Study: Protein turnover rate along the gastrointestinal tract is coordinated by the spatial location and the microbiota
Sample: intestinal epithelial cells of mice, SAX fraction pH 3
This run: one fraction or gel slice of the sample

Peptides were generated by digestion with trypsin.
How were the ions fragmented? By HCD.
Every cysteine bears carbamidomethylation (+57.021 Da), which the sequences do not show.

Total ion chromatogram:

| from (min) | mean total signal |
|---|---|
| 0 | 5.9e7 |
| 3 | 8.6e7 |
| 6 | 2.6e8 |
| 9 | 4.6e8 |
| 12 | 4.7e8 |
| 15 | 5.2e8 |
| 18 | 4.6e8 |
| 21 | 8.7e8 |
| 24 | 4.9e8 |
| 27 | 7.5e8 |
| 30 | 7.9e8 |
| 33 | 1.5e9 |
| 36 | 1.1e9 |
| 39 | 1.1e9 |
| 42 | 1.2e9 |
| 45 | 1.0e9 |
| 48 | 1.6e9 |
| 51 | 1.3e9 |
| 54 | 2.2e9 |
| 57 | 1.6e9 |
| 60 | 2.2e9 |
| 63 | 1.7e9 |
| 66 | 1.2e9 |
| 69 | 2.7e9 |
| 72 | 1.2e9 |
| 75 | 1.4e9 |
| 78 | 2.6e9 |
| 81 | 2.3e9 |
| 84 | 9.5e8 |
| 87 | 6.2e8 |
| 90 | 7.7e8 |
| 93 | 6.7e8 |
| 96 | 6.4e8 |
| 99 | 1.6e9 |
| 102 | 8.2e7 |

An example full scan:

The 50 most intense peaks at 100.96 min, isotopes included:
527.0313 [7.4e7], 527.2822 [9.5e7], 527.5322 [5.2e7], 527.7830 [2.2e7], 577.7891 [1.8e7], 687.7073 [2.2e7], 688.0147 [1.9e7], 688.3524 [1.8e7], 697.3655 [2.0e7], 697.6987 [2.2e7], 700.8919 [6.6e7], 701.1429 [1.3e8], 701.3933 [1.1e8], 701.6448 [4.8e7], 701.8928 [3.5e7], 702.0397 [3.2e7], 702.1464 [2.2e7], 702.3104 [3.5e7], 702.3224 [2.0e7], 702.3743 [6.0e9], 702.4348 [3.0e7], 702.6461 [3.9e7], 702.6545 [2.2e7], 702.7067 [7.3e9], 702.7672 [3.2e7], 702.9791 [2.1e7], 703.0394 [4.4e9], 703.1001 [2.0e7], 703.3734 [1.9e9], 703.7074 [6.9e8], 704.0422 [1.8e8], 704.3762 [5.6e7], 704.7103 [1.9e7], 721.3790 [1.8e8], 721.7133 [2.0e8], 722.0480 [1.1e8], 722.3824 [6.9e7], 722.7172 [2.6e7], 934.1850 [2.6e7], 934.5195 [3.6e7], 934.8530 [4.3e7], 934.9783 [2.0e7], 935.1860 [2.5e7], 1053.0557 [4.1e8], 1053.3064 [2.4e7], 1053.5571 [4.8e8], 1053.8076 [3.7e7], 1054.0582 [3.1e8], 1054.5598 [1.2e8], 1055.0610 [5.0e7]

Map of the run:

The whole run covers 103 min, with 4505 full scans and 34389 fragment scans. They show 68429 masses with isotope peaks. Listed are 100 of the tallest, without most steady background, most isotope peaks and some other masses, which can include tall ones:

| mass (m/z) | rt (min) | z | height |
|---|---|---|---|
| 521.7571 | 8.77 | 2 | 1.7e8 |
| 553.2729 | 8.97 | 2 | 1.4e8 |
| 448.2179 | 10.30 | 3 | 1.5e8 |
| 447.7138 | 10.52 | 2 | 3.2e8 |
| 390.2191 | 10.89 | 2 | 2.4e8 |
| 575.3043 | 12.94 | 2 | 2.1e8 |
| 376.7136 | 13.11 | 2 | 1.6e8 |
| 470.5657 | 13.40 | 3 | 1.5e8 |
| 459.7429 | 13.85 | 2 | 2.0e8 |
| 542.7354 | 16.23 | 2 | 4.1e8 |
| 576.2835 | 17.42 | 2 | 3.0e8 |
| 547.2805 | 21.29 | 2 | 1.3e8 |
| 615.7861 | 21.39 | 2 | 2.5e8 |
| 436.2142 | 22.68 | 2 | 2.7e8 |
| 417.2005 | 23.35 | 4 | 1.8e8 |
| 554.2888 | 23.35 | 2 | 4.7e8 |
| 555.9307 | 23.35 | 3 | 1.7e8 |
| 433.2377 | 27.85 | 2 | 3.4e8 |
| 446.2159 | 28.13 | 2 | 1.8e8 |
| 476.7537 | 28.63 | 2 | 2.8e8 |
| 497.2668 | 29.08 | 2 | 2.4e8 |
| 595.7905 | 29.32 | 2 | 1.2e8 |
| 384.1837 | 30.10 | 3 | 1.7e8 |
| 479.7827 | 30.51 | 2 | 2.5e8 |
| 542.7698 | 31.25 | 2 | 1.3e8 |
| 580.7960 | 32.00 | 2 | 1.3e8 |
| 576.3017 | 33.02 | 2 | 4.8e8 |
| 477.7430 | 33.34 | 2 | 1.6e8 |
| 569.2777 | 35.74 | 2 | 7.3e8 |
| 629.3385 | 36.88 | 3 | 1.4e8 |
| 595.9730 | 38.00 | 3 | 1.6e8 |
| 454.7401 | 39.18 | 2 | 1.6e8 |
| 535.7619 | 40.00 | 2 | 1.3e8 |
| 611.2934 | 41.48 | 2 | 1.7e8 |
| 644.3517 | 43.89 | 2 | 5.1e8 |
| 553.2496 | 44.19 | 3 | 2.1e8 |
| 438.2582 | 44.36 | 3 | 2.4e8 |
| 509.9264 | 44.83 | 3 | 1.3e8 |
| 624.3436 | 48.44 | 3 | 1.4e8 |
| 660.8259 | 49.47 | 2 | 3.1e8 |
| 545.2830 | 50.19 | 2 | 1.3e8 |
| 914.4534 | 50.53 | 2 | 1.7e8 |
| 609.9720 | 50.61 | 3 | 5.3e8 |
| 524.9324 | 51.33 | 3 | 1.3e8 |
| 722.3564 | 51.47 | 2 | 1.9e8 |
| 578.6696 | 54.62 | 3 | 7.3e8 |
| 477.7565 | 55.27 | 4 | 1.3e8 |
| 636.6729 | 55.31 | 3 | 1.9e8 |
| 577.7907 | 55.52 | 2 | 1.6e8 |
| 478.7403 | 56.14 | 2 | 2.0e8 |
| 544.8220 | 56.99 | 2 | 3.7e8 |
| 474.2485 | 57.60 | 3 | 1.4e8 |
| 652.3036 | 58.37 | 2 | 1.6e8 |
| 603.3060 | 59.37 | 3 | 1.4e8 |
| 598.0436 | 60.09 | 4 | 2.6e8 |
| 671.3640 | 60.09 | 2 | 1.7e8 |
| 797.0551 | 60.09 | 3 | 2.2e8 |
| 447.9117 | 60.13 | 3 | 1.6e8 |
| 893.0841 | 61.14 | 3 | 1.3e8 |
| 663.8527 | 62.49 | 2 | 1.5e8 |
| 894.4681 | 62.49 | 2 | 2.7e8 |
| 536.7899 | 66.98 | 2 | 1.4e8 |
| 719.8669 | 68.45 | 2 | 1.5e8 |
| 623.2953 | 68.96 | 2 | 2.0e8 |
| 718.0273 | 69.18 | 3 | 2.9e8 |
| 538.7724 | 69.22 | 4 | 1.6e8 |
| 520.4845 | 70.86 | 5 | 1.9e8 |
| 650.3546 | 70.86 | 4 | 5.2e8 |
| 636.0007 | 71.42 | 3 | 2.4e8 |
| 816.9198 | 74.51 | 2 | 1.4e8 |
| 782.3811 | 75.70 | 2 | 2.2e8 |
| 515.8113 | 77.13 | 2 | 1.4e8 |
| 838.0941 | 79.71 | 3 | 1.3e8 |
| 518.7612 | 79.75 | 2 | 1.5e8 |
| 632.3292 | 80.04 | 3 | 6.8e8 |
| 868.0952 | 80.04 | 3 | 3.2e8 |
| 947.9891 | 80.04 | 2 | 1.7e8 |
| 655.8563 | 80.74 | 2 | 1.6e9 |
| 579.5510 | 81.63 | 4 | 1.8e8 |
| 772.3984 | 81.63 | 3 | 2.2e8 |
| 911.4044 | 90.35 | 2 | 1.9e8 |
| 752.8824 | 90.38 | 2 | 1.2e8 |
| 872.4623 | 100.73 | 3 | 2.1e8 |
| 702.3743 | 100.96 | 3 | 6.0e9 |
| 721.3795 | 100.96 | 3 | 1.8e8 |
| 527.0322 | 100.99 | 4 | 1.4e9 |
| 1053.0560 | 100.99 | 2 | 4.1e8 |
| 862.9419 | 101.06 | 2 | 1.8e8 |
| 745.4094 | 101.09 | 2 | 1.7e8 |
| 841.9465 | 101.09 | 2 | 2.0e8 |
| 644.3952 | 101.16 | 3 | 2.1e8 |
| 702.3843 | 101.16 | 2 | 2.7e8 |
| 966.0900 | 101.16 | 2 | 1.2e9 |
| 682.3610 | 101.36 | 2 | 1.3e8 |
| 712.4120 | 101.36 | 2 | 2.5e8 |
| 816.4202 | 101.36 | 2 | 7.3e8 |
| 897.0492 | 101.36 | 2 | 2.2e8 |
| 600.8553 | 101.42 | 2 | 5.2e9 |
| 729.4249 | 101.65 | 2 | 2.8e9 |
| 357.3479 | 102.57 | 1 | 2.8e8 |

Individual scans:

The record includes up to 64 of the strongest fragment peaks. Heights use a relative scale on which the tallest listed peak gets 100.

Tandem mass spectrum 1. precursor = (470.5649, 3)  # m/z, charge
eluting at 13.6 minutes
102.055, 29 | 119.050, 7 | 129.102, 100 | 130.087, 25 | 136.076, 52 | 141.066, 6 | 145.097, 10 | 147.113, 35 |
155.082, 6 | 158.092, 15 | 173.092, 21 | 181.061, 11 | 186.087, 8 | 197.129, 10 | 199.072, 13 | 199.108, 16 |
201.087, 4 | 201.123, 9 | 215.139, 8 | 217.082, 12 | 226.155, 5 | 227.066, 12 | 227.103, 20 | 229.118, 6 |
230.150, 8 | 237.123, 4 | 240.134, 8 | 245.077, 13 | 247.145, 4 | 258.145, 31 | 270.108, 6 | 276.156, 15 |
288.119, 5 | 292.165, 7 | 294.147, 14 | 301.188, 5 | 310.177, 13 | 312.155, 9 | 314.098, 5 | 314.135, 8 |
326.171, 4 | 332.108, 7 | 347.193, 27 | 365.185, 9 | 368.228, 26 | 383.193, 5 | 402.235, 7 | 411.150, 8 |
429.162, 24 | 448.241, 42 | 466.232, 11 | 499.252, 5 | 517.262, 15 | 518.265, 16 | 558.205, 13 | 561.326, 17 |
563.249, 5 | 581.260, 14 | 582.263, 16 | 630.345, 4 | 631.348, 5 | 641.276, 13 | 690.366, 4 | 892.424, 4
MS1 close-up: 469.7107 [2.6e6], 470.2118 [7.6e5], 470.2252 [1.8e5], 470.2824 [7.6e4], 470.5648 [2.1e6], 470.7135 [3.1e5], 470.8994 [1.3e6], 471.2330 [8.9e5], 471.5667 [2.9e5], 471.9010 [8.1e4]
Ion assignments: imm E (102.06), y1-H2O (129.10), y1-NH3 (130.09), imm Y (136.08), y1 (147.11), y2-H2O (258.15), y2 (276.16), b2 (292.17), b5-H2O²⁺ (294.15), internal-ESD-H2O (314.10), internal-PES (314.14), internal-ESD (332.11), y3 (347.19), internal-PESD (429.16), y4 (448.24), b4 (518.27), internal-PESDE (558.21), y5 (561.33), y6 (690.37), y8 (892.42)
Interpretation: YKPESDELTAEK (confidence 0.99)
From: Protein disulfide-isomerase (P4hb, P09103)

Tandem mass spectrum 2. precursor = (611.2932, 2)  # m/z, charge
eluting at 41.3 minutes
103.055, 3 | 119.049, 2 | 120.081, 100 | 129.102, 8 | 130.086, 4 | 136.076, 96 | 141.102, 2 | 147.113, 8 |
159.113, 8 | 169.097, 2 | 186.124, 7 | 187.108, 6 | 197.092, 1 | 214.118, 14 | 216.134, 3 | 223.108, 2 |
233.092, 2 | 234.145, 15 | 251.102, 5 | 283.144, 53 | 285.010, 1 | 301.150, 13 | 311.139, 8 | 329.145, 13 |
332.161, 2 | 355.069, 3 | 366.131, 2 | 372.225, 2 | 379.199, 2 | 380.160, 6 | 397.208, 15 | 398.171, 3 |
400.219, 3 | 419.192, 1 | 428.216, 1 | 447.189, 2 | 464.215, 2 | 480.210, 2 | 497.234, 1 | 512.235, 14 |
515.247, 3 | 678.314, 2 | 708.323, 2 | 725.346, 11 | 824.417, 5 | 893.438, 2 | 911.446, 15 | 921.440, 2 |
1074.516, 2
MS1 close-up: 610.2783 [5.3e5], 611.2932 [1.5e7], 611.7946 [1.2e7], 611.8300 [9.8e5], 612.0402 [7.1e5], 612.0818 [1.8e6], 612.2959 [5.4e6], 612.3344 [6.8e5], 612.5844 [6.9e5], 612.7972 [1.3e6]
Ion assignments: imm F (120.08), y1-H2O (129.10), y1-NH3 (130.09), imm Y (136.08), y1 (147.11), internal-SV-CO (159.11), internal-SV-H2O (169.10), internal-VN-CO (186.12), internal-SV (187.11), internal-VN (214.12), y2-H2O (216.13), internal-YS-CO (223.11), internal-YS-H2O (233.09), y2 (234.15), internal-YS (251.10), a2 (283.14), internal-SVN (301.15), b2 (311.14), internal-NVD (329.15), internal-DYS (366.13), y3-H2O (379.20), b3-H2O (380.16), y3 (397.21), b3 (398.17), internal-SVNV (400.22), internal-VNVD (428.22), internal-YSVN (464.22), b4 (497.23), y4 (512.24), y6-NH3 (708.32), y6 (725.35), y7 (824.42), y8-H2O (893.44), y8 (911.45), y9 (1074.52)
Interpretation: FYSVNVDYSK (confidence 0.99)
From: Cytochrome c oxidase subunit NDUFA4 (Ndufa4, Q62425)

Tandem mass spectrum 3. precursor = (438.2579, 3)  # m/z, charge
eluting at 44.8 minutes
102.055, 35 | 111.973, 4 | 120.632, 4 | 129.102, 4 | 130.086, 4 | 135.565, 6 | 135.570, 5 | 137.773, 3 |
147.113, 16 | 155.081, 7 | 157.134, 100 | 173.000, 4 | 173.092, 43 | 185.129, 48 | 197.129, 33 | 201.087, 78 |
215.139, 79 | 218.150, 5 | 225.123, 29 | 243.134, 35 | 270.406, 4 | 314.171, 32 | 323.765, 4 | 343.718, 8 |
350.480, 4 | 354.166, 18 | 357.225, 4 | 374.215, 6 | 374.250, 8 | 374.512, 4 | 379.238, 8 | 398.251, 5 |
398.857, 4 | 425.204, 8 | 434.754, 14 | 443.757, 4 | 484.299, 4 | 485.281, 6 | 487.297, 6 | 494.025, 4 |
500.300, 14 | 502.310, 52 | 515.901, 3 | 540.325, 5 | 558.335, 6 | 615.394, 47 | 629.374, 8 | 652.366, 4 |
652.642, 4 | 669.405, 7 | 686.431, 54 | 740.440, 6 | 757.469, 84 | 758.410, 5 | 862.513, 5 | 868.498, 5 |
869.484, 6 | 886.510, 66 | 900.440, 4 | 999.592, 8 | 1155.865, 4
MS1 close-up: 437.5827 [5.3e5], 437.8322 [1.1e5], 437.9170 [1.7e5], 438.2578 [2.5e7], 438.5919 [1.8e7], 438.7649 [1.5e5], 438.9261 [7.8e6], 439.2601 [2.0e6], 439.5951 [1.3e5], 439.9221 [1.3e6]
Ion assignments: imm E (102.06), y1-H2O (129.10), y1-NH3 (130.09), y1 (147.11), a2 (157.13), internal-AE-CO (173.09), b2 (185.13), internal-AE (201.09), internal-EL-CO (215.14), y2 (218.15), internal-EL-H2O (225.12), internal-EL (243.13), b3 (314.17), y6²⁺ (343.72), y3-NH3 (357.23), y3 (374.25), y7²⁺ (379.24), internal-LQR (398.25), y8-H2O²⁺ (434.75), y8²⁺ (443.76), y4-H2O (484.30), y4-NH3 (485.28), y9²⁺ (500.30), y4 (502.31), y5 (615.39), y6-NH3 (669.41), y6 (686.43), y7-NH3 (740.44), y7 (757.47), y8-H2O (868.50), y8-NH3 (869.48), y8 (886.51), y9 (999.59)
Interpretation: LAELEAALQRAK (confidence 0.99)
From: Keratin, type II cytoskeletal 8 (Krt8, P11679) (or a close relative)

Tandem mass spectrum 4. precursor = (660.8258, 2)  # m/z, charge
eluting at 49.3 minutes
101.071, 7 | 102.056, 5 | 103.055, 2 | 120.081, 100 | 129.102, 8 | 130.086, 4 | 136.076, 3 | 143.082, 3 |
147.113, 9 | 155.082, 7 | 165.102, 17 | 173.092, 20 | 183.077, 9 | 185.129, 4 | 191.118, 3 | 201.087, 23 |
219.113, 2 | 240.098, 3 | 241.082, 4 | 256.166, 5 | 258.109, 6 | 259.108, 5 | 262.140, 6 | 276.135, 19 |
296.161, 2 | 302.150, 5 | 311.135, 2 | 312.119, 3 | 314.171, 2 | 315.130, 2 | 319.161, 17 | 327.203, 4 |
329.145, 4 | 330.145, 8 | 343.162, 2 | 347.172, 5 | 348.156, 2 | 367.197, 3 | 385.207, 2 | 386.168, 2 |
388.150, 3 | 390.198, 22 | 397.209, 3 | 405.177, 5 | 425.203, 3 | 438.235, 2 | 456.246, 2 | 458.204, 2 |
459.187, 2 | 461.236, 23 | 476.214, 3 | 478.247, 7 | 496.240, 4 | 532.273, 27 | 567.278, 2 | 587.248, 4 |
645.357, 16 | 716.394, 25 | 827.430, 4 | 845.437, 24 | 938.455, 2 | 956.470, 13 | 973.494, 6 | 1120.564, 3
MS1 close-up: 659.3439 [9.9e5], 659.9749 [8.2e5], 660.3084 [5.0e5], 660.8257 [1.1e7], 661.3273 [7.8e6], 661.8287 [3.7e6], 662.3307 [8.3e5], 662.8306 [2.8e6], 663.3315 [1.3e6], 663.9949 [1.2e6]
Ion assignments: imm Q (101.07), a1 (102.06), imm F (120.08), y1-H2O (129.10), y1-NH3 (130.09), internal-AA (143.08), y1 (147.11), a2 (173.09), b2-H2O (183.08), internal-AL (185.13), internal-AF-CO (191.12), b2 (201.09), internal-AF (219.11), internal-QE-H2O (240.10), internal-ALA (256.17), internal-QE (258.11), y2 (262.14), internal-FQ (276.14), internal-EAL-H2O (296.16), internal-QEA-H2O (311.14), internal-EAL (314.17), internal-AAGD (315.13), y3 (319.16), internal-ALAA (327.20), internal-QEA (329.15), b3-H2O (330.15), internal-AFQ (347.17), b3 (348.16), internal-EALA (385.21), y4 (390.20), internal-FQE (405.18), b4-H2O (458.20), b4-NH3 (459.19), y5 (461.24), b4 (476.21), y10-H2O²⁺ (478.25), y6 (532.27), b5-H2O (587.25), y7 (645.36), y8 (716.39), y9-H2O (827.43), y9 (845.44), y10-NH3 (956.47), y10 (973.49), y11 (1120.56)
Interpretation: EAFQEALAAAGDK (confidence 0.99)
From: Thioredoxin (Txn, P10639)

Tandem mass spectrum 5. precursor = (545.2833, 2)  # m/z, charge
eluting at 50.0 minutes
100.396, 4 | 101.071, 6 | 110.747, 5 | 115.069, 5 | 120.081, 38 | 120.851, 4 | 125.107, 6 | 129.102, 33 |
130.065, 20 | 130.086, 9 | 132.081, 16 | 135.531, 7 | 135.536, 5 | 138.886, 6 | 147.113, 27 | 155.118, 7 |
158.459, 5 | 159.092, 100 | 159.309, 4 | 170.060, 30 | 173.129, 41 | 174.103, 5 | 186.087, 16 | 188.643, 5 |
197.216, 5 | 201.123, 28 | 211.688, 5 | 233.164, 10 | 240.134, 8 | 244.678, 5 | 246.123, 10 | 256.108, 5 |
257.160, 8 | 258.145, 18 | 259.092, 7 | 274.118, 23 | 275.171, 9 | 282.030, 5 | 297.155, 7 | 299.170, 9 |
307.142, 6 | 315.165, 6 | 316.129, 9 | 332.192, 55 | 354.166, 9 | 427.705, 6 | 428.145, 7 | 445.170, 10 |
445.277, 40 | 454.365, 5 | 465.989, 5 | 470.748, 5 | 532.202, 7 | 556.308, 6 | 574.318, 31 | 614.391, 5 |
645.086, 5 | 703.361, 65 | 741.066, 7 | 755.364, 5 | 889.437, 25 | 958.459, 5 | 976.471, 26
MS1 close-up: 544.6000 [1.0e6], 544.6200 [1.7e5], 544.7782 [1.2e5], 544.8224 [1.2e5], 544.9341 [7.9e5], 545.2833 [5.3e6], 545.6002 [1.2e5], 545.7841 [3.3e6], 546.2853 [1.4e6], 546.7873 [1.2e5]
Ion assignments: imm Q (101.07), y1-H2O (129.10), y1-NH3 (130.09), y1 (147.11), imm W (159.09), a2 (173.13), internal-GQ (186.09), b2 (201.12), internal-SW-CO (246.12), internal-SW-H2O (256.11), y2-H2O (257.16), y2-NH3 (258.15), internal-EE (259.09), internal-SW (274.12), y2 (275.17), internal-LGQ (299.17), y3-NH3 (315.17), internal-WE (316.13), y3 (332.19), internal-WEE (445.17), y4 (445.28), internal-SWEE (532.20), y5-H2O (556.31), y5 (574.32), y6 (703.36), y7 (889.44), y8-H2O (958.46), y8 (976.47)
Interpretation: LSWEELGQK (confidence 0.99)
From: Mucin-2 (Muc2, Q80Z19)

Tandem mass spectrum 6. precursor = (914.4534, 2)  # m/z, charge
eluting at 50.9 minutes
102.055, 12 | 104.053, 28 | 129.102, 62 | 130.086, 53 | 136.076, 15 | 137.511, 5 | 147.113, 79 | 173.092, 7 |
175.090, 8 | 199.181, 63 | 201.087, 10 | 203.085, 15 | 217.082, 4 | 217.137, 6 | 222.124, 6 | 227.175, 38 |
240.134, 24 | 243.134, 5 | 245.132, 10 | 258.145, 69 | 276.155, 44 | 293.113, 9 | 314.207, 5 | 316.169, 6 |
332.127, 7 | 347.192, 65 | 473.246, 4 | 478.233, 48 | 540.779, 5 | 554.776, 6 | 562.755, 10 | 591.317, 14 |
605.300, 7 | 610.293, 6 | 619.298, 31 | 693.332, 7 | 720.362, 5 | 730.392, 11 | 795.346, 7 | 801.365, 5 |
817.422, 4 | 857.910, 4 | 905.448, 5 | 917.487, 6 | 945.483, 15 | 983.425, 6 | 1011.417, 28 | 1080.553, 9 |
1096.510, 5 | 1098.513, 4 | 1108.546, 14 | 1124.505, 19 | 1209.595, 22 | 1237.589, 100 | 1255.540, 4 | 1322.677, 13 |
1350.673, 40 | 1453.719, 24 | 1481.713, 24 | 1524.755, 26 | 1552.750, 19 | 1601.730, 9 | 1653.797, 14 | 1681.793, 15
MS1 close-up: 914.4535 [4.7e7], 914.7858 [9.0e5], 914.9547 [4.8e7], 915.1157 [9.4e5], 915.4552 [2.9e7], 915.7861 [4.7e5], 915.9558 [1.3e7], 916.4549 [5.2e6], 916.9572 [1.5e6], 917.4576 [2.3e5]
Ion assignments: imm E (102.06), imm M (104.05), y1-H2O (129.10), y1-NH3 (130.09), imm Y (136.08), y1 (147.11), internal-AE-CO (173.09), internal-MA-CO (175.09), a2 (199.18), internal-AE (201.09), internal-MA (203.09), internal-SE (217.08), internal-IM-CO (217.14), b2 (227.18), internal-EI (243.13), internal-IM (245.13), y2-H2O (258.15), y2 (276.16), internal-YE (293.11), b3 (314.21), internal-IMA (316.17), internal-MAE (332.13), y3 (347.19), b8²⁺ (473.25), y4 (478.23), b9²⁺ (554.78), y5 (591.32), b10-H2O²⁺ (610.29), b10²⁺ (619.30), y11²⁺ (693.33), y6 (720.36), b6 (730.39), y13²⁺ (801.37), b7 (817.42), y14²⁺ (857.91), parent-H2O²⁺ (905.45), a8 (917.49), b8 (945.48), a9 (1080.55), y9 (1098.51), b9 (1108.55), a10 (1209.60), b10 (1237.59), a11 (1322.68), b11 (1350.67), a12 (1453.72), b12 (1481.71), a13 (1524.76), b13 (1552.75), y13 (1601.73), a14 (1653.80), b14 (1681.79)
Interpretation: ILSEMRSQYEIMAEK (confidence 0.99)
From: Keratin, type I cytoskeletal 19 (Krt19, P19001) (or a close relative)

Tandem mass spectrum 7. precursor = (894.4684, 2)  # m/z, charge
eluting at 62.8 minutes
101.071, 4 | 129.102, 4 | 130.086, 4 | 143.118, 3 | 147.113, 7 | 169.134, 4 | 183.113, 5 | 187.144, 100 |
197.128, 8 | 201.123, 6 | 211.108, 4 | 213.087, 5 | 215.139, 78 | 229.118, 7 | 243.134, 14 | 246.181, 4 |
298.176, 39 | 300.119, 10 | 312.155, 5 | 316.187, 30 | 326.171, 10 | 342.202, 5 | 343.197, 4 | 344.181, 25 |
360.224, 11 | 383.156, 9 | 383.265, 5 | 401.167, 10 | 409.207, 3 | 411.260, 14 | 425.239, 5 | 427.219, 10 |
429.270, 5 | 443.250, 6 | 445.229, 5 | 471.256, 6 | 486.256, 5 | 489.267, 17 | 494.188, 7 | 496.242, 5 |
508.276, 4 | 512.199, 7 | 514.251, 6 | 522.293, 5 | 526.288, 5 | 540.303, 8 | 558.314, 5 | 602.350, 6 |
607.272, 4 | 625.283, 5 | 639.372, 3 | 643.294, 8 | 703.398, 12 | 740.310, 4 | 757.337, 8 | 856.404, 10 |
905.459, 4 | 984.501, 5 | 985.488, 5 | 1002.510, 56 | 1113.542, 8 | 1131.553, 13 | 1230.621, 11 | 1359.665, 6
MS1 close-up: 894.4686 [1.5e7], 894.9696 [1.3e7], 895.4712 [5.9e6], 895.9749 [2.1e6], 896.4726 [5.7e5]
Ion assignments: y1-H2O (129.10), y1-NH3 (130.09), y1 (147.11), a2 (187.14), b2-H2O (197.13), internal-EV-CO (201.12), internal-EV-H2O (211.11), b2 (215.14), internal-EV (229.12), internal-LE (243.13), y2 (246.18), b3-H2O (298.18), internal-PSD (300.12), b3 (316.19), internal-VEP (326.17), internal-LEV (342.20), y3-NH3 (343.20), internal-TLE (344.18), y3 (360.22), internal-PSDT (401.17), b4-H2O (411.26), b4 (429.27), internal-TLEV (443.25), y4-H2O (471.26), y4 (489.27), internal-PSDTI (514.25), b5-H2O (540.30), b5 (558.31), y5 (602.35), b6-H2O (639.37), internal-PSDTIE (643.29), y6 (703.40), y8 (905.46), y9-H2O (984.50), y9-NH3 (985.49), y9 (1002.51), y10-H2O (1113.54), y10 (1131.55), y11 (1230.62), y12 (1359.67)
Interpretation: TITLEVEPSDTIENVK (confidence 0.99)
From: Ubiquitin-ribosomal protein eS31 fusion protein (Rps27a, P62983) (or a close relative)

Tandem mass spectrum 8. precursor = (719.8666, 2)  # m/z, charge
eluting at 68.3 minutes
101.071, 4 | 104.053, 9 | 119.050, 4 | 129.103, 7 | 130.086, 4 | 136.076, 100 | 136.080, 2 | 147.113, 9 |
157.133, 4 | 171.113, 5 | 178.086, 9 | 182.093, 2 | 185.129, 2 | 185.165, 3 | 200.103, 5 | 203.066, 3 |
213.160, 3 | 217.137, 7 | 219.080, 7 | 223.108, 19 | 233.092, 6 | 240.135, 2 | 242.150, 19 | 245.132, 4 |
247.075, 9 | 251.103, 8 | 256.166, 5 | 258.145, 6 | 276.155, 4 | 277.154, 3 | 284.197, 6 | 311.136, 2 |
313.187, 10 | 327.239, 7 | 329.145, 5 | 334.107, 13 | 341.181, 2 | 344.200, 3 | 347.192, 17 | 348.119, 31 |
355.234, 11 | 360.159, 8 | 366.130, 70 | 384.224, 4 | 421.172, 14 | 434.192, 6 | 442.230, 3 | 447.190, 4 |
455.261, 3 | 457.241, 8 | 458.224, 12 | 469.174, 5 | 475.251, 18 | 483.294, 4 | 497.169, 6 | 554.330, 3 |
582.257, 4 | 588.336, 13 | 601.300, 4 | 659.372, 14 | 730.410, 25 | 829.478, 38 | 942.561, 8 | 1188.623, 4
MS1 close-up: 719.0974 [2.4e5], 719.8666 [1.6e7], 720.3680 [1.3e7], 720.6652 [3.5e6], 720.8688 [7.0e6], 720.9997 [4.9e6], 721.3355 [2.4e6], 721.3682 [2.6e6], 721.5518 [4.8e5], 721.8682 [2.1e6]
Ion assignments: imm Q (101.07), imm M (104.05), y1-H2O (129.10), y1-NH3 (130.09), imm Y (136.08), y1 (147.11), internal-AI-CO (157.13), internal-VA (171.11), internal-AI (185.13), internal-IV-CO (185.17), internal-QA (200.10), internal-SD (203.07), internal-IV (213.16), internal-MI-CO (217.14), internal-DM-CO (219.08), a2 (223.11), b2-H2O (233.09), internal-IQ (242.15), internal-MI (245.13), internal-DM (247.08), b2 (251.10), internal-AAI (256.17), y2-H2O (258.15), y2 (276.16), internal-IVA (284.20), internal-QAE-H2O (311.14), internal-AIQ (313.19), internal-QAE (329.15), internal-SDM (334.11), internal-MIV (344.20), y3 (347.19), b3-H2O (348.12), internal-IVAA (355.23), internal-DMI (360.16), b3 (366.13), internal-AAIQ (384.22), internal-IQAE (442.23), internal-SDMI (447.19), y4-H2O (457.24), y4-NH3 (458.22), a4 (469.17), y4 (475.25), b4 (497.17), y5 (588.34), y6 (659.37), y7 (730.41), y8 (829.48), y9 (942.56), y11 (1188.62)
Interpretation: YSDMIVAAIQAEK (confidence 0.99)
From: Histone H1.0 (H1-0, P10922)

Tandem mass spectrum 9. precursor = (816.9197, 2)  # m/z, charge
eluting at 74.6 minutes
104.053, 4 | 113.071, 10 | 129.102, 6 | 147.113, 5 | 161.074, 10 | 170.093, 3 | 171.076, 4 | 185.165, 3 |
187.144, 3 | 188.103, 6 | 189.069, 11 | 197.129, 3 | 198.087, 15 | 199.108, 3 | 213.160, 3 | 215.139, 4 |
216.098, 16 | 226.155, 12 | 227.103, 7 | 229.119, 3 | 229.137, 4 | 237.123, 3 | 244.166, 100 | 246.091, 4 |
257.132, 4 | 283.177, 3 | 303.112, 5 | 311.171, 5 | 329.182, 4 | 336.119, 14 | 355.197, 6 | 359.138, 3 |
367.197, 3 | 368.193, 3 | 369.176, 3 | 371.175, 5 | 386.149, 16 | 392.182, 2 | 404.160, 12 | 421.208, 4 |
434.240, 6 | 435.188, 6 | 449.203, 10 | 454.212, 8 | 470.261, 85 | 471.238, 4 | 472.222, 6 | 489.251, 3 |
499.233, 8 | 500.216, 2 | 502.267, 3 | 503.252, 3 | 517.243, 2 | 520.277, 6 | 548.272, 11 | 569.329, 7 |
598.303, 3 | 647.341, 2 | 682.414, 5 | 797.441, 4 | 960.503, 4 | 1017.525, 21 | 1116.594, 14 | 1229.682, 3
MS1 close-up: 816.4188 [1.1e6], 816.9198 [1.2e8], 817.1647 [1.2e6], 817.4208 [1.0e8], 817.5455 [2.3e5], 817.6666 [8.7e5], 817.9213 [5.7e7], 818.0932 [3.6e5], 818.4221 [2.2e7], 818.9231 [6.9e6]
Ion assignments: imm M (104.05), y1-H2O (129.10), y1 (147.11), a2 (161.07), internal-LV-CO (185.17), internal-TL-CO (187.14), internal-NT-CO (188.10), b2 (189.07), internal-VP (197.13), internal-NT-H2O (198.09), internal-PE-CO (199.11), internal-LV (213.16), internal-TL (215.14), internal-NT (216.10), y2-H2O (226.16), internal-PE (227.10), internal-DL (229.12), y2 (244.17), internal-MN (246.09), b3 (303.11), internal-NTL-H2O (311.17), internal-NTL (329.18), internal-GYD (336.12), y3-H2O (355.20), b4-H2O (386.15), internal-YDL (392.18), b4 (404.16), internal-VGYD (435.19), internal-GYDL (449.20), y4 (470.26), a5 (489.25), b5-H2O (499.23), b5-NH3 (500.22), b5 (517.24), y5 (569.33), b6-H2O (598.30), y6 (682.41), y7 (797.44), y8 (960.50), y9 (1017.53), y10 (1116.59), y11 (1229.68)
Interpretation: GMNTLVGYDLVPEPK (confidence 0.99)
From: Cytochrome c oxidase subunit 5A, mitochondrial (Cox5a, P12787)

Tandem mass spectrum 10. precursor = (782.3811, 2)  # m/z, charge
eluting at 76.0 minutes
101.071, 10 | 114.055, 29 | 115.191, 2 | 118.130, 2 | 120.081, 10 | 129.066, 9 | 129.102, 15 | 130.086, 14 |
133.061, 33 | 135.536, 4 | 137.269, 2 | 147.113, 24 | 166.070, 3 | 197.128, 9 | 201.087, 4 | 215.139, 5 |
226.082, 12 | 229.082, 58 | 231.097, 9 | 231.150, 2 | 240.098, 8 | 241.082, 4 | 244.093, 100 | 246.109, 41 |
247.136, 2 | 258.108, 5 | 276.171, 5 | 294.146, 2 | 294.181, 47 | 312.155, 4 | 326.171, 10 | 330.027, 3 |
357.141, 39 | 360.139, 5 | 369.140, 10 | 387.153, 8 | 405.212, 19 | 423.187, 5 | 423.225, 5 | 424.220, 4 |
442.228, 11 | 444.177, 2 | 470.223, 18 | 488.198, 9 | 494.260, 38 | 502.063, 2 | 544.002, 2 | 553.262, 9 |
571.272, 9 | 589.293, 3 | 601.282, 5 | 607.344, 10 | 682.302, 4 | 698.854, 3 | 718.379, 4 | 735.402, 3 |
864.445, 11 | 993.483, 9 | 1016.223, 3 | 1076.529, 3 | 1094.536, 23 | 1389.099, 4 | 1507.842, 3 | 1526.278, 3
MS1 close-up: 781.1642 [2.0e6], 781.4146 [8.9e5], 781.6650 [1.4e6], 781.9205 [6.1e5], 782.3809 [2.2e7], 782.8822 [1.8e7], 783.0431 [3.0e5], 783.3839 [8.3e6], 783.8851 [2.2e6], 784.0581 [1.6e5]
Ion assignments: imm Q (101.07), b1 (114.06), imm F (120.08), y1-H2O (129.10), y1-NH3 (130.09), y1 (147.11), internal-LT-H2O (197.13), a2 (201.09), internal-LT (215.14), b2 (229.08), internal-TE (231.10), internal-EQ-H2O (240.10), internal-DQ (244.09), internal-EQ (258.11), y2-H2O (276.17), y2 (294.18), b3 (357.14), internal-TEE (360.14), internal-EEQ-H2O (369.14), internal-EEQ (387.15), y3-H2O (405.21), y3 (423.23), a4 (442.23), b4 (470.22), internal-TEEQ (488.20), y4 (494.26), b5-H2O (553.26), b5 (571.27), y5 (607.34), b6-H2O (682.30), y6-NH3 (718.38), y6 (735.40), y7 (864.45), y8 (993.48), y9-H2O (1076.53), y9 (1094.54)
Interpretation: [Acetyl]-ADQLTEEQIAEFK (confidence 0.99)
From: Calmodulin-1 (Calm1, P0DP26) (or a close relative)

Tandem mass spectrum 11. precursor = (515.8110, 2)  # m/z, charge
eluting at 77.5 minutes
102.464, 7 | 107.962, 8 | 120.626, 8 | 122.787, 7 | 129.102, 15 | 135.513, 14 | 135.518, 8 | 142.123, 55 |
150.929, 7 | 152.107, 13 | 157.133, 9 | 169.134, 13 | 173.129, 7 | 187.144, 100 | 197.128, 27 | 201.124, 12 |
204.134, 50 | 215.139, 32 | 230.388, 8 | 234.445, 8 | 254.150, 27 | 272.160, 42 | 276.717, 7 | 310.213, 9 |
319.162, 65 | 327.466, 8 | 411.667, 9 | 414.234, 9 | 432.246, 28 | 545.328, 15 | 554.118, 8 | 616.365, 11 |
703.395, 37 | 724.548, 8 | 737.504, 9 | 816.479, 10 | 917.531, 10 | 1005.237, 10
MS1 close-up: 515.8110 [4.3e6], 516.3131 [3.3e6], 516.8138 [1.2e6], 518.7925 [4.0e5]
Ion assignments: y1-H2O (129.10), internal-LS-CO (173.13), a2 (187.14), b2-H2O (197.13), internal-LS (201.12), y2 (204.13), b2 (215.14), internal-LSA-H2O (254.15), internal-LSA (272.16), b3-H2O (310.21), y3 (319.16), y4-H2O (414.23), y4 (432.25), y5 (545.33), y6 (616.37), y7 (703.40), y8 (816.48), y9 (917.53)
Interpretation: LTLSALLDGK (confidence 0.50); or LTLSALIDGK (confidence 0.50)
From: Non-selective voltage-gated ion channel VDAC1 (Vdac1, Q60932) (or a close relative)

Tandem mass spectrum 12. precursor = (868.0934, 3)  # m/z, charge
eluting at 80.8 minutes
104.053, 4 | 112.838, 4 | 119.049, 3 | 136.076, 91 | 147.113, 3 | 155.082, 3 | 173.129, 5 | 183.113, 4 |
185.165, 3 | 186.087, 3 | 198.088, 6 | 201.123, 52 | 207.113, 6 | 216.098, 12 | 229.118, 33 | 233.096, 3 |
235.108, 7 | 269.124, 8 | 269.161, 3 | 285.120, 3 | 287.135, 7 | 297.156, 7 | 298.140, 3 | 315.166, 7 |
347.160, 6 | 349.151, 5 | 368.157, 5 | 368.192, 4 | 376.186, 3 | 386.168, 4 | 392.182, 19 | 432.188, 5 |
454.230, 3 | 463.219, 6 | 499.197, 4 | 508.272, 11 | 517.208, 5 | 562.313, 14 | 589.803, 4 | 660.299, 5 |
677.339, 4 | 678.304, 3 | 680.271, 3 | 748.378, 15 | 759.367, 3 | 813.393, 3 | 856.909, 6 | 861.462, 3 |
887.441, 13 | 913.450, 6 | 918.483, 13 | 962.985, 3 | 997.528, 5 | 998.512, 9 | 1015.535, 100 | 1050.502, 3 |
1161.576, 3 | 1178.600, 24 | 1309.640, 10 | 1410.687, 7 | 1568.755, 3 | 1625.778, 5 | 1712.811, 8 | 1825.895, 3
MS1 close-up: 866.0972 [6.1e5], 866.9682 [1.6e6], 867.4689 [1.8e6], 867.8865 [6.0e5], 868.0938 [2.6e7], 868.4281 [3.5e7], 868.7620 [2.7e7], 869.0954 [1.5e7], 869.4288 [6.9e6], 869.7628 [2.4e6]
Ion assignments: imm M (104.05), imm Y (136.08), y1 (147.11), internal-PG (155.08), internal-AN (186.09), internal-NT-H2O (198.09), a2 (201.12), internal-YA-CO (207.11), internal-NT (216.10), b2 (229.12), internal-TM (233.10), internal-YA (235.11), internal-ANT-H2O (269.12), internal-ANT (287.14), internal-NTV-H2O (297.16), internal-NTV (315.17), internal-YAN (349.15), b3 (392.18), internal-PGIAD (454.23), b4 (463.22), y9²⁺ (508.27), y4 (562.31), y10²⁺ (589.80), b6-H2O (660.30), y5 (677.34), b6 (678.30), y6 (748.38), b7-H2O (759.37), y15²⁺ (813.39), y16²⁺ (856.91), y7 (861.46), y17²⁺ (913.45), y8 (918.48), y18²⁺ (962.99), y9-H2O (997.53), y9-NH3 (998.51), y9 (1015.54), y10-NH3 (1161.58), y10 (1178.60), y11 (1309.64), y12 (1410.69), y14 (1568.76), y15 (1625.78), y16 (1712.81), y17 (1825.90)
Interpretation: DLYANTVLSGGTTMYPGIADRMQK (confidence 0.50); or DLYANTVLSGGTTMYPGLADRMQK (confidence 0.50)
From: Actin, cytoplasmic 1 (Actb, P60710) (or a close relative)

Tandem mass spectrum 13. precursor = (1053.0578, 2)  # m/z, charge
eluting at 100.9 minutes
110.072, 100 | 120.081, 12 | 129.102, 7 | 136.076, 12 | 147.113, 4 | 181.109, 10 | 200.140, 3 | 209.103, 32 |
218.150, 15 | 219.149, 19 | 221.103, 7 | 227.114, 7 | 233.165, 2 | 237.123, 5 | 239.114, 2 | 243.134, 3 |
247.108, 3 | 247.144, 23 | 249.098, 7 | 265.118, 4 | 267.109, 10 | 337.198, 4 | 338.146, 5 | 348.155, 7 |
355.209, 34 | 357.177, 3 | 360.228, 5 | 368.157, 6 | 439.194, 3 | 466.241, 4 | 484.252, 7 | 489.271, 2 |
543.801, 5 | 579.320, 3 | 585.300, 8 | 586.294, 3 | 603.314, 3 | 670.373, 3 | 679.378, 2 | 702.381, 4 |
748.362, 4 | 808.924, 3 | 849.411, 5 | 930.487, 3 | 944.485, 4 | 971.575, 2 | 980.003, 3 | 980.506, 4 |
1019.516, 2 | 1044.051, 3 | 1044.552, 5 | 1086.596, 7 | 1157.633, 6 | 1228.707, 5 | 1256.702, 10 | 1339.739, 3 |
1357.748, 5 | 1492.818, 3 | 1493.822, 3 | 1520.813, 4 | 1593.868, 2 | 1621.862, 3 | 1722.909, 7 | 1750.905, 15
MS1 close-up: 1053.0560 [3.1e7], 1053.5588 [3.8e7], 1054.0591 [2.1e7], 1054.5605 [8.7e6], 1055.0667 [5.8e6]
Ion assignments: imm H (110.07), imm F (120.08), y1-H2O (129.10), imm Y (136.08), y1 (147.11), internal-HA-CO (181.11), y2-H2O (200.14), internal-HA (209.10), y2 (218.15), a2 (219.15), internal-TY-CO (237.12), internal-EH-CO (239.11), internal-LE (243.13), internal-TY-H2O (247.11), b2 (247.14), internal-EH-H2O (249.10), internal-TY (265.12), internal-EH (267.11), y3-H2O (337.20), internal-EHA (338.15), y3 (355.21), internal-LEN (357.18), b3 (360.23), internal-TEH (368.16), internal-TEHA (439.19), y4-H2O (466.24), y4 (484.25), b4 (489.27), b9²⁺ (543.80), b10²⁺ (579.32), y5 (585.30), b5 (603.31), b12-H2O²⁺ (670.37), b12²⁺ (679.38), b6 (702.38), y6 (748.36), y14²⁺ (808.92), y7 (849.41), b16²⁺ (944.49), b8 (971.58), b17²⁺ (980.00), b17²⁺+i (980.51), y9 (1019.52), parent-H2O²⁺ (1044.05), parent-NH3²⁺ (1044.55), b9 (1086.60), b10 (1157.63), a11 (1228.71), b11 (1256.70), b12-H2O (1339.74), b12 (1357.75), a13 (1492.82), a13+i (1493.82), b13 (1520.81), a14 (1593.87), b14 (1621.86), a15 (1722.91), b15 (1750.91)
Interpretation: VFLENVIRDAVTYTEHAK (confidence 0.99)
From: Histone H4 (H4c1, P62806)

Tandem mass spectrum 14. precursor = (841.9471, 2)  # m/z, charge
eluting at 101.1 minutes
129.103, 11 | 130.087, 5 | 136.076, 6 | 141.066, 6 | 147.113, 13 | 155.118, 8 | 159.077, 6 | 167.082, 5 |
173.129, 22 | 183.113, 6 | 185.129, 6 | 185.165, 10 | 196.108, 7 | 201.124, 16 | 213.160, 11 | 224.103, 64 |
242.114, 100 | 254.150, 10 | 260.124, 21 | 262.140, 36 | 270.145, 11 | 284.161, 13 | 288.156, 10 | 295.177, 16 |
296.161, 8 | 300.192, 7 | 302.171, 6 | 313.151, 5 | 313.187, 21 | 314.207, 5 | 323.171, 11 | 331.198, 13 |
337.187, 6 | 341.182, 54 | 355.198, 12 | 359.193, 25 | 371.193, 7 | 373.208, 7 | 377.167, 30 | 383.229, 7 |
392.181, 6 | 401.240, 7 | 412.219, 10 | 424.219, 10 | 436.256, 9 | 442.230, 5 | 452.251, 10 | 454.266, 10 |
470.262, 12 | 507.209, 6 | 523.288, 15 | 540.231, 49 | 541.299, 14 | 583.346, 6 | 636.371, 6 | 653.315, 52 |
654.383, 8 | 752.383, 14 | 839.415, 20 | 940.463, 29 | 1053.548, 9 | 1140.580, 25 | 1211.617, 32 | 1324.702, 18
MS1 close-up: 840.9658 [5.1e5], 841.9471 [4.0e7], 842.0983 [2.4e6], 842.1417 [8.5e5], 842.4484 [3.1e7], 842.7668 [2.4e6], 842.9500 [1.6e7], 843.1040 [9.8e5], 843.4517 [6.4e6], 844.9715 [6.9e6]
Ion assignments: y1-H2O (129.10), y1-NH3 (130.09), imm Y (136.08), b2-H2O (141.07), y1 (147.11), b2 (159.08), internal-TV-CO (173.13), internal-TV-H2O (183.11), internal-IA (185.13), internal-VI-CO (185.17), internal-TV (201.12), internal-VI (213.16), b3-H2O (242.11), b3 (260.12), y2 (262.14), internal-TSV-H2O (270.15), internal-TTV-H2O (284.16), internal-TSV (288.16), internal-SVL (300.19), internal-TTV (302.17), internal-TVI (314.21), a4 (331.20), b4-H2O (341.18), b4 (359.19), internal-ASLT (373.21), y3 (377.17), internal-LYD (392.18), internal-LTSV (401.24), b5-H2O (454.27), internal-LYDD (507.21), y4 (540.23), y5 (653.32), y6 (752.38), y7 (839.42), y8 (940.46), y9 (1053.55), y10 (1140.58), y11 (1211.62), y12 (1324.70)
Interpretation: GTTVIASLTSVLYDDK (confidence 0.99)
From: unspecific monooxygenase (Cyp2c65, Q148B1)

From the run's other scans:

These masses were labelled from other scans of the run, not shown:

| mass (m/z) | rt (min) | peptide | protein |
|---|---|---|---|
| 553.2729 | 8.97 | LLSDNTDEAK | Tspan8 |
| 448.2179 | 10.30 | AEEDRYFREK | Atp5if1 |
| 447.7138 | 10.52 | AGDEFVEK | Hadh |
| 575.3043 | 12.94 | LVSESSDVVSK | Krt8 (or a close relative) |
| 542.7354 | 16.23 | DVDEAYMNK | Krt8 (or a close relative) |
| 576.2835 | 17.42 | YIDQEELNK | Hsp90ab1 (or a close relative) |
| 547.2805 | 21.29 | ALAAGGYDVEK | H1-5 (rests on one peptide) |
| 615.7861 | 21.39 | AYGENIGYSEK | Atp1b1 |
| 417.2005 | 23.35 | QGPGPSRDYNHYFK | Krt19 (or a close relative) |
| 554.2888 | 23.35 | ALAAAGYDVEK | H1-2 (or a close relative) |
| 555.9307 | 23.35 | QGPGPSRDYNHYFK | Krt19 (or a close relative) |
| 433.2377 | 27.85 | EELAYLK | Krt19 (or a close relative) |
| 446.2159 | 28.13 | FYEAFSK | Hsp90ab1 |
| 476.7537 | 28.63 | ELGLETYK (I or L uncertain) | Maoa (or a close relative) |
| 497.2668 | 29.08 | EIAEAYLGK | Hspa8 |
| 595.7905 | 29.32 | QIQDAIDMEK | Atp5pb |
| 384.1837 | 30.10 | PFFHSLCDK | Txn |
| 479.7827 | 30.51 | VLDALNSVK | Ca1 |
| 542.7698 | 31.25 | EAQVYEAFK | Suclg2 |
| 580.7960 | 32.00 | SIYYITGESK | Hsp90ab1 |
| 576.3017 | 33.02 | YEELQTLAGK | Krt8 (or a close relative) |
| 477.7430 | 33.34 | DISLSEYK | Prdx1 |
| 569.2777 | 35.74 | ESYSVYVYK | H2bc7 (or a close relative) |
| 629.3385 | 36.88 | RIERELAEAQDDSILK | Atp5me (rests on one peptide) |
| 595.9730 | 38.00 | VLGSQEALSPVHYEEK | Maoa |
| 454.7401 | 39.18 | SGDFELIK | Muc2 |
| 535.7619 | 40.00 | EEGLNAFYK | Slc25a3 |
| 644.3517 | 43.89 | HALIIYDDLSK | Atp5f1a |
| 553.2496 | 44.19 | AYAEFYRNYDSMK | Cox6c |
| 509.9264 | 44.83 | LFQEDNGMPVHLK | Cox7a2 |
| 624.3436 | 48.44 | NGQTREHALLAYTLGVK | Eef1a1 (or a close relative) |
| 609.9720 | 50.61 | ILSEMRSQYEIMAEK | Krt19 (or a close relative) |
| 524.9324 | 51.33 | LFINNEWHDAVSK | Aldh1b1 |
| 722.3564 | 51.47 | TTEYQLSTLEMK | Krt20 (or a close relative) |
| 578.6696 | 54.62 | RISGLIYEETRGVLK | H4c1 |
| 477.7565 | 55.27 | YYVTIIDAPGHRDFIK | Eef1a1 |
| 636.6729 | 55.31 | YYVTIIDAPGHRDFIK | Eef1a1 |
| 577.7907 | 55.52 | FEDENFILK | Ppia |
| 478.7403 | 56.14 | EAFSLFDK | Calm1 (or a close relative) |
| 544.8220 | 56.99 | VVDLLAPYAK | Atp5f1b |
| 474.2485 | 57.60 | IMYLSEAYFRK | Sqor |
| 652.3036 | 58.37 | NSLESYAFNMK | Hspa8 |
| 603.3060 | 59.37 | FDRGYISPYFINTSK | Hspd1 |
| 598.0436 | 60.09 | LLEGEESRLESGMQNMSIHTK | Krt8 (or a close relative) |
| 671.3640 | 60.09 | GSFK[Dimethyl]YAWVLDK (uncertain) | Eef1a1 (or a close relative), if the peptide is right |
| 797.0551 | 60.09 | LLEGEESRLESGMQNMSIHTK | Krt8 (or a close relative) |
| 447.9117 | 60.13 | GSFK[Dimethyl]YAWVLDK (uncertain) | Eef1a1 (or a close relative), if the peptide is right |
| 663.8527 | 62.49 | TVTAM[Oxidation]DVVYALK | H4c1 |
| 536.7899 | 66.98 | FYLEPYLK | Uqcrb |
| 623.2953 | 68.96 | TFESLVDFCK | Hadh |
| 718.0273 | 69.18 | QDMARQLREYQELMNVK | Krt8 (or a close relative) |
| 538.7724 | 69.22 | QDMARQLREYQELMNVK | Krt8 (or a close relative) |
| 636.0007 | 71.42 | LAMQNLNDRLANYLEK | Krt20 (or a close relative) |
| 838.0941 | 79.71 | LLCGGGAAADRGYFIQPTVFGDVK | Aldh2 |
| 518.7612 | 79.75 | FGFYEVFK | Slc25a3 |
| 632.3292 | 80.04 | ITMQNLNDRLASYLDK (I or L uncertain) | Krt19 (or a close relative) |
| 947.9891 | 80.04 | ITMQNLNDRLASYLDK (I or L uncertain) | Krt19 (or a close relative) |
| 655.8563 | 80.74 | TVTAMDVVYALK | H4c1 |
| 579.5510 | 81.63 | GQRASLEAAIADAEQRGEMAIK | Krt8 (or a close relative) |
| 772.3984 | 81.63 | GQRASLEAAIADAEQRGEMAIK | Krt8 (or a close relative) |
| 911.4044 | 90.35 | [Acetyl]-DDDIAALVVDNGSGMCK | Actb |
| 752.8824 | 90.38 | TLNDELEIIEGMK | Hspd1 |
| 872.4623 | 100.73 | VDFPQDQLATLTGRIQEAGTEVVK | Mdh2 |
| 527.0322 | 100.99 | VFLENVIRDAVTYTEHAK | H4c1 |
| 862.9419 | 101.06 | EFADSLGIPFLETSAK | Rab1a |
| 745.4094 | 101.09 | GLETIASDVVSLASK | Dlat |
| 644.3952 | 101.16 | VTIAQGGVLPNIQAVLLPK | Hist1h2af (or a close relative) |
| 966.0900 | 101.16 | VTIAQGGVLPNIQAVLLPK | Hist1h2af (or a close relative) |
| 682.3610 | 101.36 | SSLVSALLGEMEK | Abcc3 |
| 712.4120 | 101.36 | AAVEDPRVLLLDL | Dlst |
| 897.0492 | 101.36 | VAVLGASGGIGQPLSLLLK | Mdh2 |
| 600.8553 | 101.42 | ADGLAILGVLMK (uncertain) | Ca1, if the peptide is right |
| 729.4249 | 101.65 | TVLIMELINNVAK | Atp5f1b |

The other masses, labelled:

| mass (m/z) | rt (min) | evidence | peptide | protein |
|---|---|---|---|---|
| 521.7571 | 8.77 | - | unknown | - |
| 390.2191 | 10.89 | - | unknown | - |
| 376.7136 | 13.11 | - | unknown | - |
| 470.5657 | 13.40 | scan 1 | YKPESDELTAEK | P4hb |
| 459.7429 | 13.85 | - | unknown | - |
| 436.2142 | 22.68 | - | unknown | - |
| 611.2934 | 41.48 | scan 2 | FYSVNVDYSK | Ndufa4 |
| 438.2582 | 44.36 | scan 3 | LAELEAALQRAK | Krt8 (or a close relative) |
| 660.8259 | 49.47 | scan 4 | EAFQEALAAAGDK | Txn |
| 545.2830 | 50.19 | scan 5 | LSWEELGQK | Muc2 |
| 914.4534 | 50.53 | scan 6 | ILSEMRSQYEIMAEK | Krt19 (or a close relative) |
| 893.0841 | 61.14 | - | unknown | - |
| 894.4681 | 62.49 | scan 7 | TITLEVEPSDTIENVK | Rps27a (or a close relative) |
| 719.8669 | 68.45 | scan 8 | YSDMIVAAIQAEK | H1-0 |
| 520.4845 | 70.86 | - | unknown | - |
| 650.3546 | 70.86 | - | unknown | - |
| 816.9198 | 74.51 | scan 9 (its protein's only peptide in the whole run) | GMNTLVGYDLVPEPK | Cox5a (rests on one peptide) |
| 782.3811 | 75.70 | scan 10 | [Acetyl]-ADQLTEEQIAEFK | Calm1 (or a close relative) |
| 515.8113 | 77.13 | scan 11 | LTLSALLDGK (I or L uncertain) | Vdac1 (or a close relative) |
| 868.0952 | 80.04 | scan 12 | DLYANTVLSGGTTMYPGIADRMQK (I or L uncertain) | Actb (or a close relative) |
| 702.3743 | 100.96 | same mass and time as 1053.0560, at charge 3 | VFLENVIRDAVTYTEHAK | H4c1 |
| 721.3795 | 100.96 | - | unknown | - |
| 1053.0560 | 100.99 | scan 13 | VFLENVIRDAVTYTEHAK | H4c1 |
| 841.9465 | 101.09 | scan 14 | GTTVIASLTSVLYDDK | Cyp2c65 |
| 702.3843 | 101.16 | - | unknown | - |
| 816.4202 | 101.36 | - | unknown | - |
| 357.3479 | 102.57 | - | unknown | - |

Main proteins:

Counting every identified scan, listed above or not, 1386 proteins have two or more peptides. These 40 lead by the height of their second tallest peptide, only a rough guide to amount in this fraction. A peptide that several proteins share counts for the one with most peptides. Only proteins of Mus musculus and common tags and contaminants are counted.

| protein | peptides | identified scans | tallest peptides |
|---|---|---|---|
| Histone H4 (H4c1, P62806) | 8 | 33 | 1.6e9 1.4e9 7.3e8 |
| Keratin, type I cytoskeletal 19 (Krt19, P19001) | 18 | 68 | 6.8e8 5.3e8 3.4e8 |
| Keratin, type II cytoskeletal 8 (Krt8, P11679) | 27 | 89 | 9.1e8 4.8e8 4.1e8 |
| ATP synthase F(1) complex catalytic subunit beta, mitochondrial (Atp5f1b, P56480) | 6 | 18 | 2.8e9 3.7e8 8.1e7 |
| Actin, cytoplasmic 1 (Actb, P60710) | 13 | 52 | 5.0e8 3.2e8 1.9e8 |
| Carbonic anhydrase 1 (Ca1, P13634) | 12 | 31 | 5.2e9 2.5e8 1.2e8 |
| Malate dehydrogenase, mitochondrial (Mdh2, P08249) | 10 | 16 | 2.2e8 2.1e8 1.1e8 |
| Hydroxyacyl-coenzyme A dehydrogenase, mitochondrial (Hadh, Q61425) | 8 | 11 | 3.2e8 2.0e8 5.2e7 |
| Calmodulin-1 (Calm1, P0DP26) | 4 | 7 | 2.2e8 2.0e8 9.6e7 |
| Keratin, type I cytoskeletal 20 (Krt20, Q9D312) | 10 | 20 | 2.4e8 1.9e8 1.2e8 |
| Heat shock protein HSP 90-beta (Hsp90ab1, P11499) | 18 | 32 | 3.0e8 1.8e8 1.3e8 |
| Elongation factor 1-alpha 1 (Eef1a1, P10126) | 15 | 28 | 1.9e8 1.7e8 1.4e8 |
| Thioredoxin (Txn, P10639) | 6 | 10 | 3.1e8 1.7e8 1.1e8 |
| Heat shock cognate 71 kDa protein (Hspa8, P63017) | 17 | 27 | 2.4e8 1.6e8 1.1e8 |
| Amine oxidase [flavin-containing] A (Maoa, Q64133) | 11 | 23 | 2.8e8 1.6e8 1.1e8 |
| Mucin-2 (Muc2, Q80Z19) | 35 | 57 | 1.6e8 1.3e8 7.9e7 |
| Aldehyde dehydrogenase, mitochondrial (Aldh2, P47738) | 10 | 20 | 3.8e8 1.3e8 4.3e7 |
| Solute carrier family 25 member 3 (Slc25a3, Q8VEM8) | 7 | 14 | 1.5e8 1.3e8 7.8e7 |
| 60 kDa heat shock protein, mitochondrial (Hspd1, P63038) | 20 | 37 | 1.4e8 1.2e8 1.2e8 |
| Hydroxymethylglutaryl-CoA synthase, mitochondrial (Hmgcs2, P54869) | 11 | 19 | 1.2e8 1.1e8 4.7e7 |
| Non-selective voltage-gated ion channel VDAC1 (Vdac1, Q60932) | 7 | 15 | 1.4e8 1.1e8 5.8e7 |
| Cytochrome b-c1 complex subunit 7 (Uqcrb, Q9D855) | 6 | 14 | 1.4e8 1.0e8 1.6e7 |
| Aconitate hydratase, mitochondrial (Aco2, Q99KI0) | 15 | 30 | 2.4e8 9.8e7 6.2e7 |
| Trifunctional enzyme subunit alpha, mitochondrial (Hadha, Q8BMS1) | 13 | 18 | 1.3e8 9.1e7 7.0e7 |
| ADP/ATP translocase 2 (Slc25a5, P51881) | 8 | 14 | 1.1e8 8.9e7 5.6e7 |
| Succinate--CoA ligase [GDP-forming] subunit beta, mitochondrial (Suclg2, Q9Z2I8) | 11 | 13 | 1.3e8 8.8e7 6.6e7 |
| Myosin-9 (Myh9, Q8VDD5) | 55 | 83 | 9.0e7 8.7e7 8.1e7 |
| Methanethiol oxidase (Selenbp1, P17563) | 12 | 16 | 1.0e8 8.7e7 4.4e7 |
| Sarcoplasmic/endoplasmic reticulum calcium ATPase 2 (Atp2a2, O55143) | 7 | 9 | 8.9e7 8.7e7 3.8e7 |
| Protein disulfide-isomerase (P4hb, P09103) | 22 | 46 | 1.5e8 8.5e7 4.8e7 |
| Galectin-4 (Lgals4, Q8K419) | 4 | 11 | 8.9e7 7.9e7 1.8e7 |
| Aldehyde dehydrogenase X, mitochondrial (Aldh1b1, Q9CZS1) | 10 | 18 | 1.3e8 7.4e7 6.1e7 |
| ATP synthase peripheral stalk subunit OSCP, mitochondrial (Atp5po, Q9DB20) | 4 | 9 | 7.8e7 7.4e7 2.4e7 |
| Liver carboxylesterase 1 (Ces1, Q8VCC2) | 7 | 8 | 9.3e7 7.4e7 2.7e7 |
| Endoplasmic reticulum chaperone BiP (Hspa5, P20029) | 20 | 29 | 1.2e8 7.2e7 5.0e7 |
| Large ribosomal subunit protein uL3 (Rpl3, P27659) | 6 | 9 | 1.1e8 7.1e7 2.4e7 |
| 14-3-3 protein zeta/delta (Ywhaz, P63101) | 7 | 12 | 1.0e8 6.9e7 5.3e7 |
| Mitochondrial adenyl nucleotide antiporter SLC25A24 (Slc25a24, Q8BMD8) | 8 | 9 | 7.5e7 6.9e7 1.3e7 |
| Cytochrome b-c1 complex subunit 1, mitochondrial (Uqcrc1, Q9CZ13) | 4 | 7 | 7.1e7 6.9e7 6.8e7 |
| Cytochrome c oxidase subunit 4 isoform 1, mitochondrial (Cox4i1, P19783) | 4 | 8 | 1.0e8 6.8e7 1.0e7 |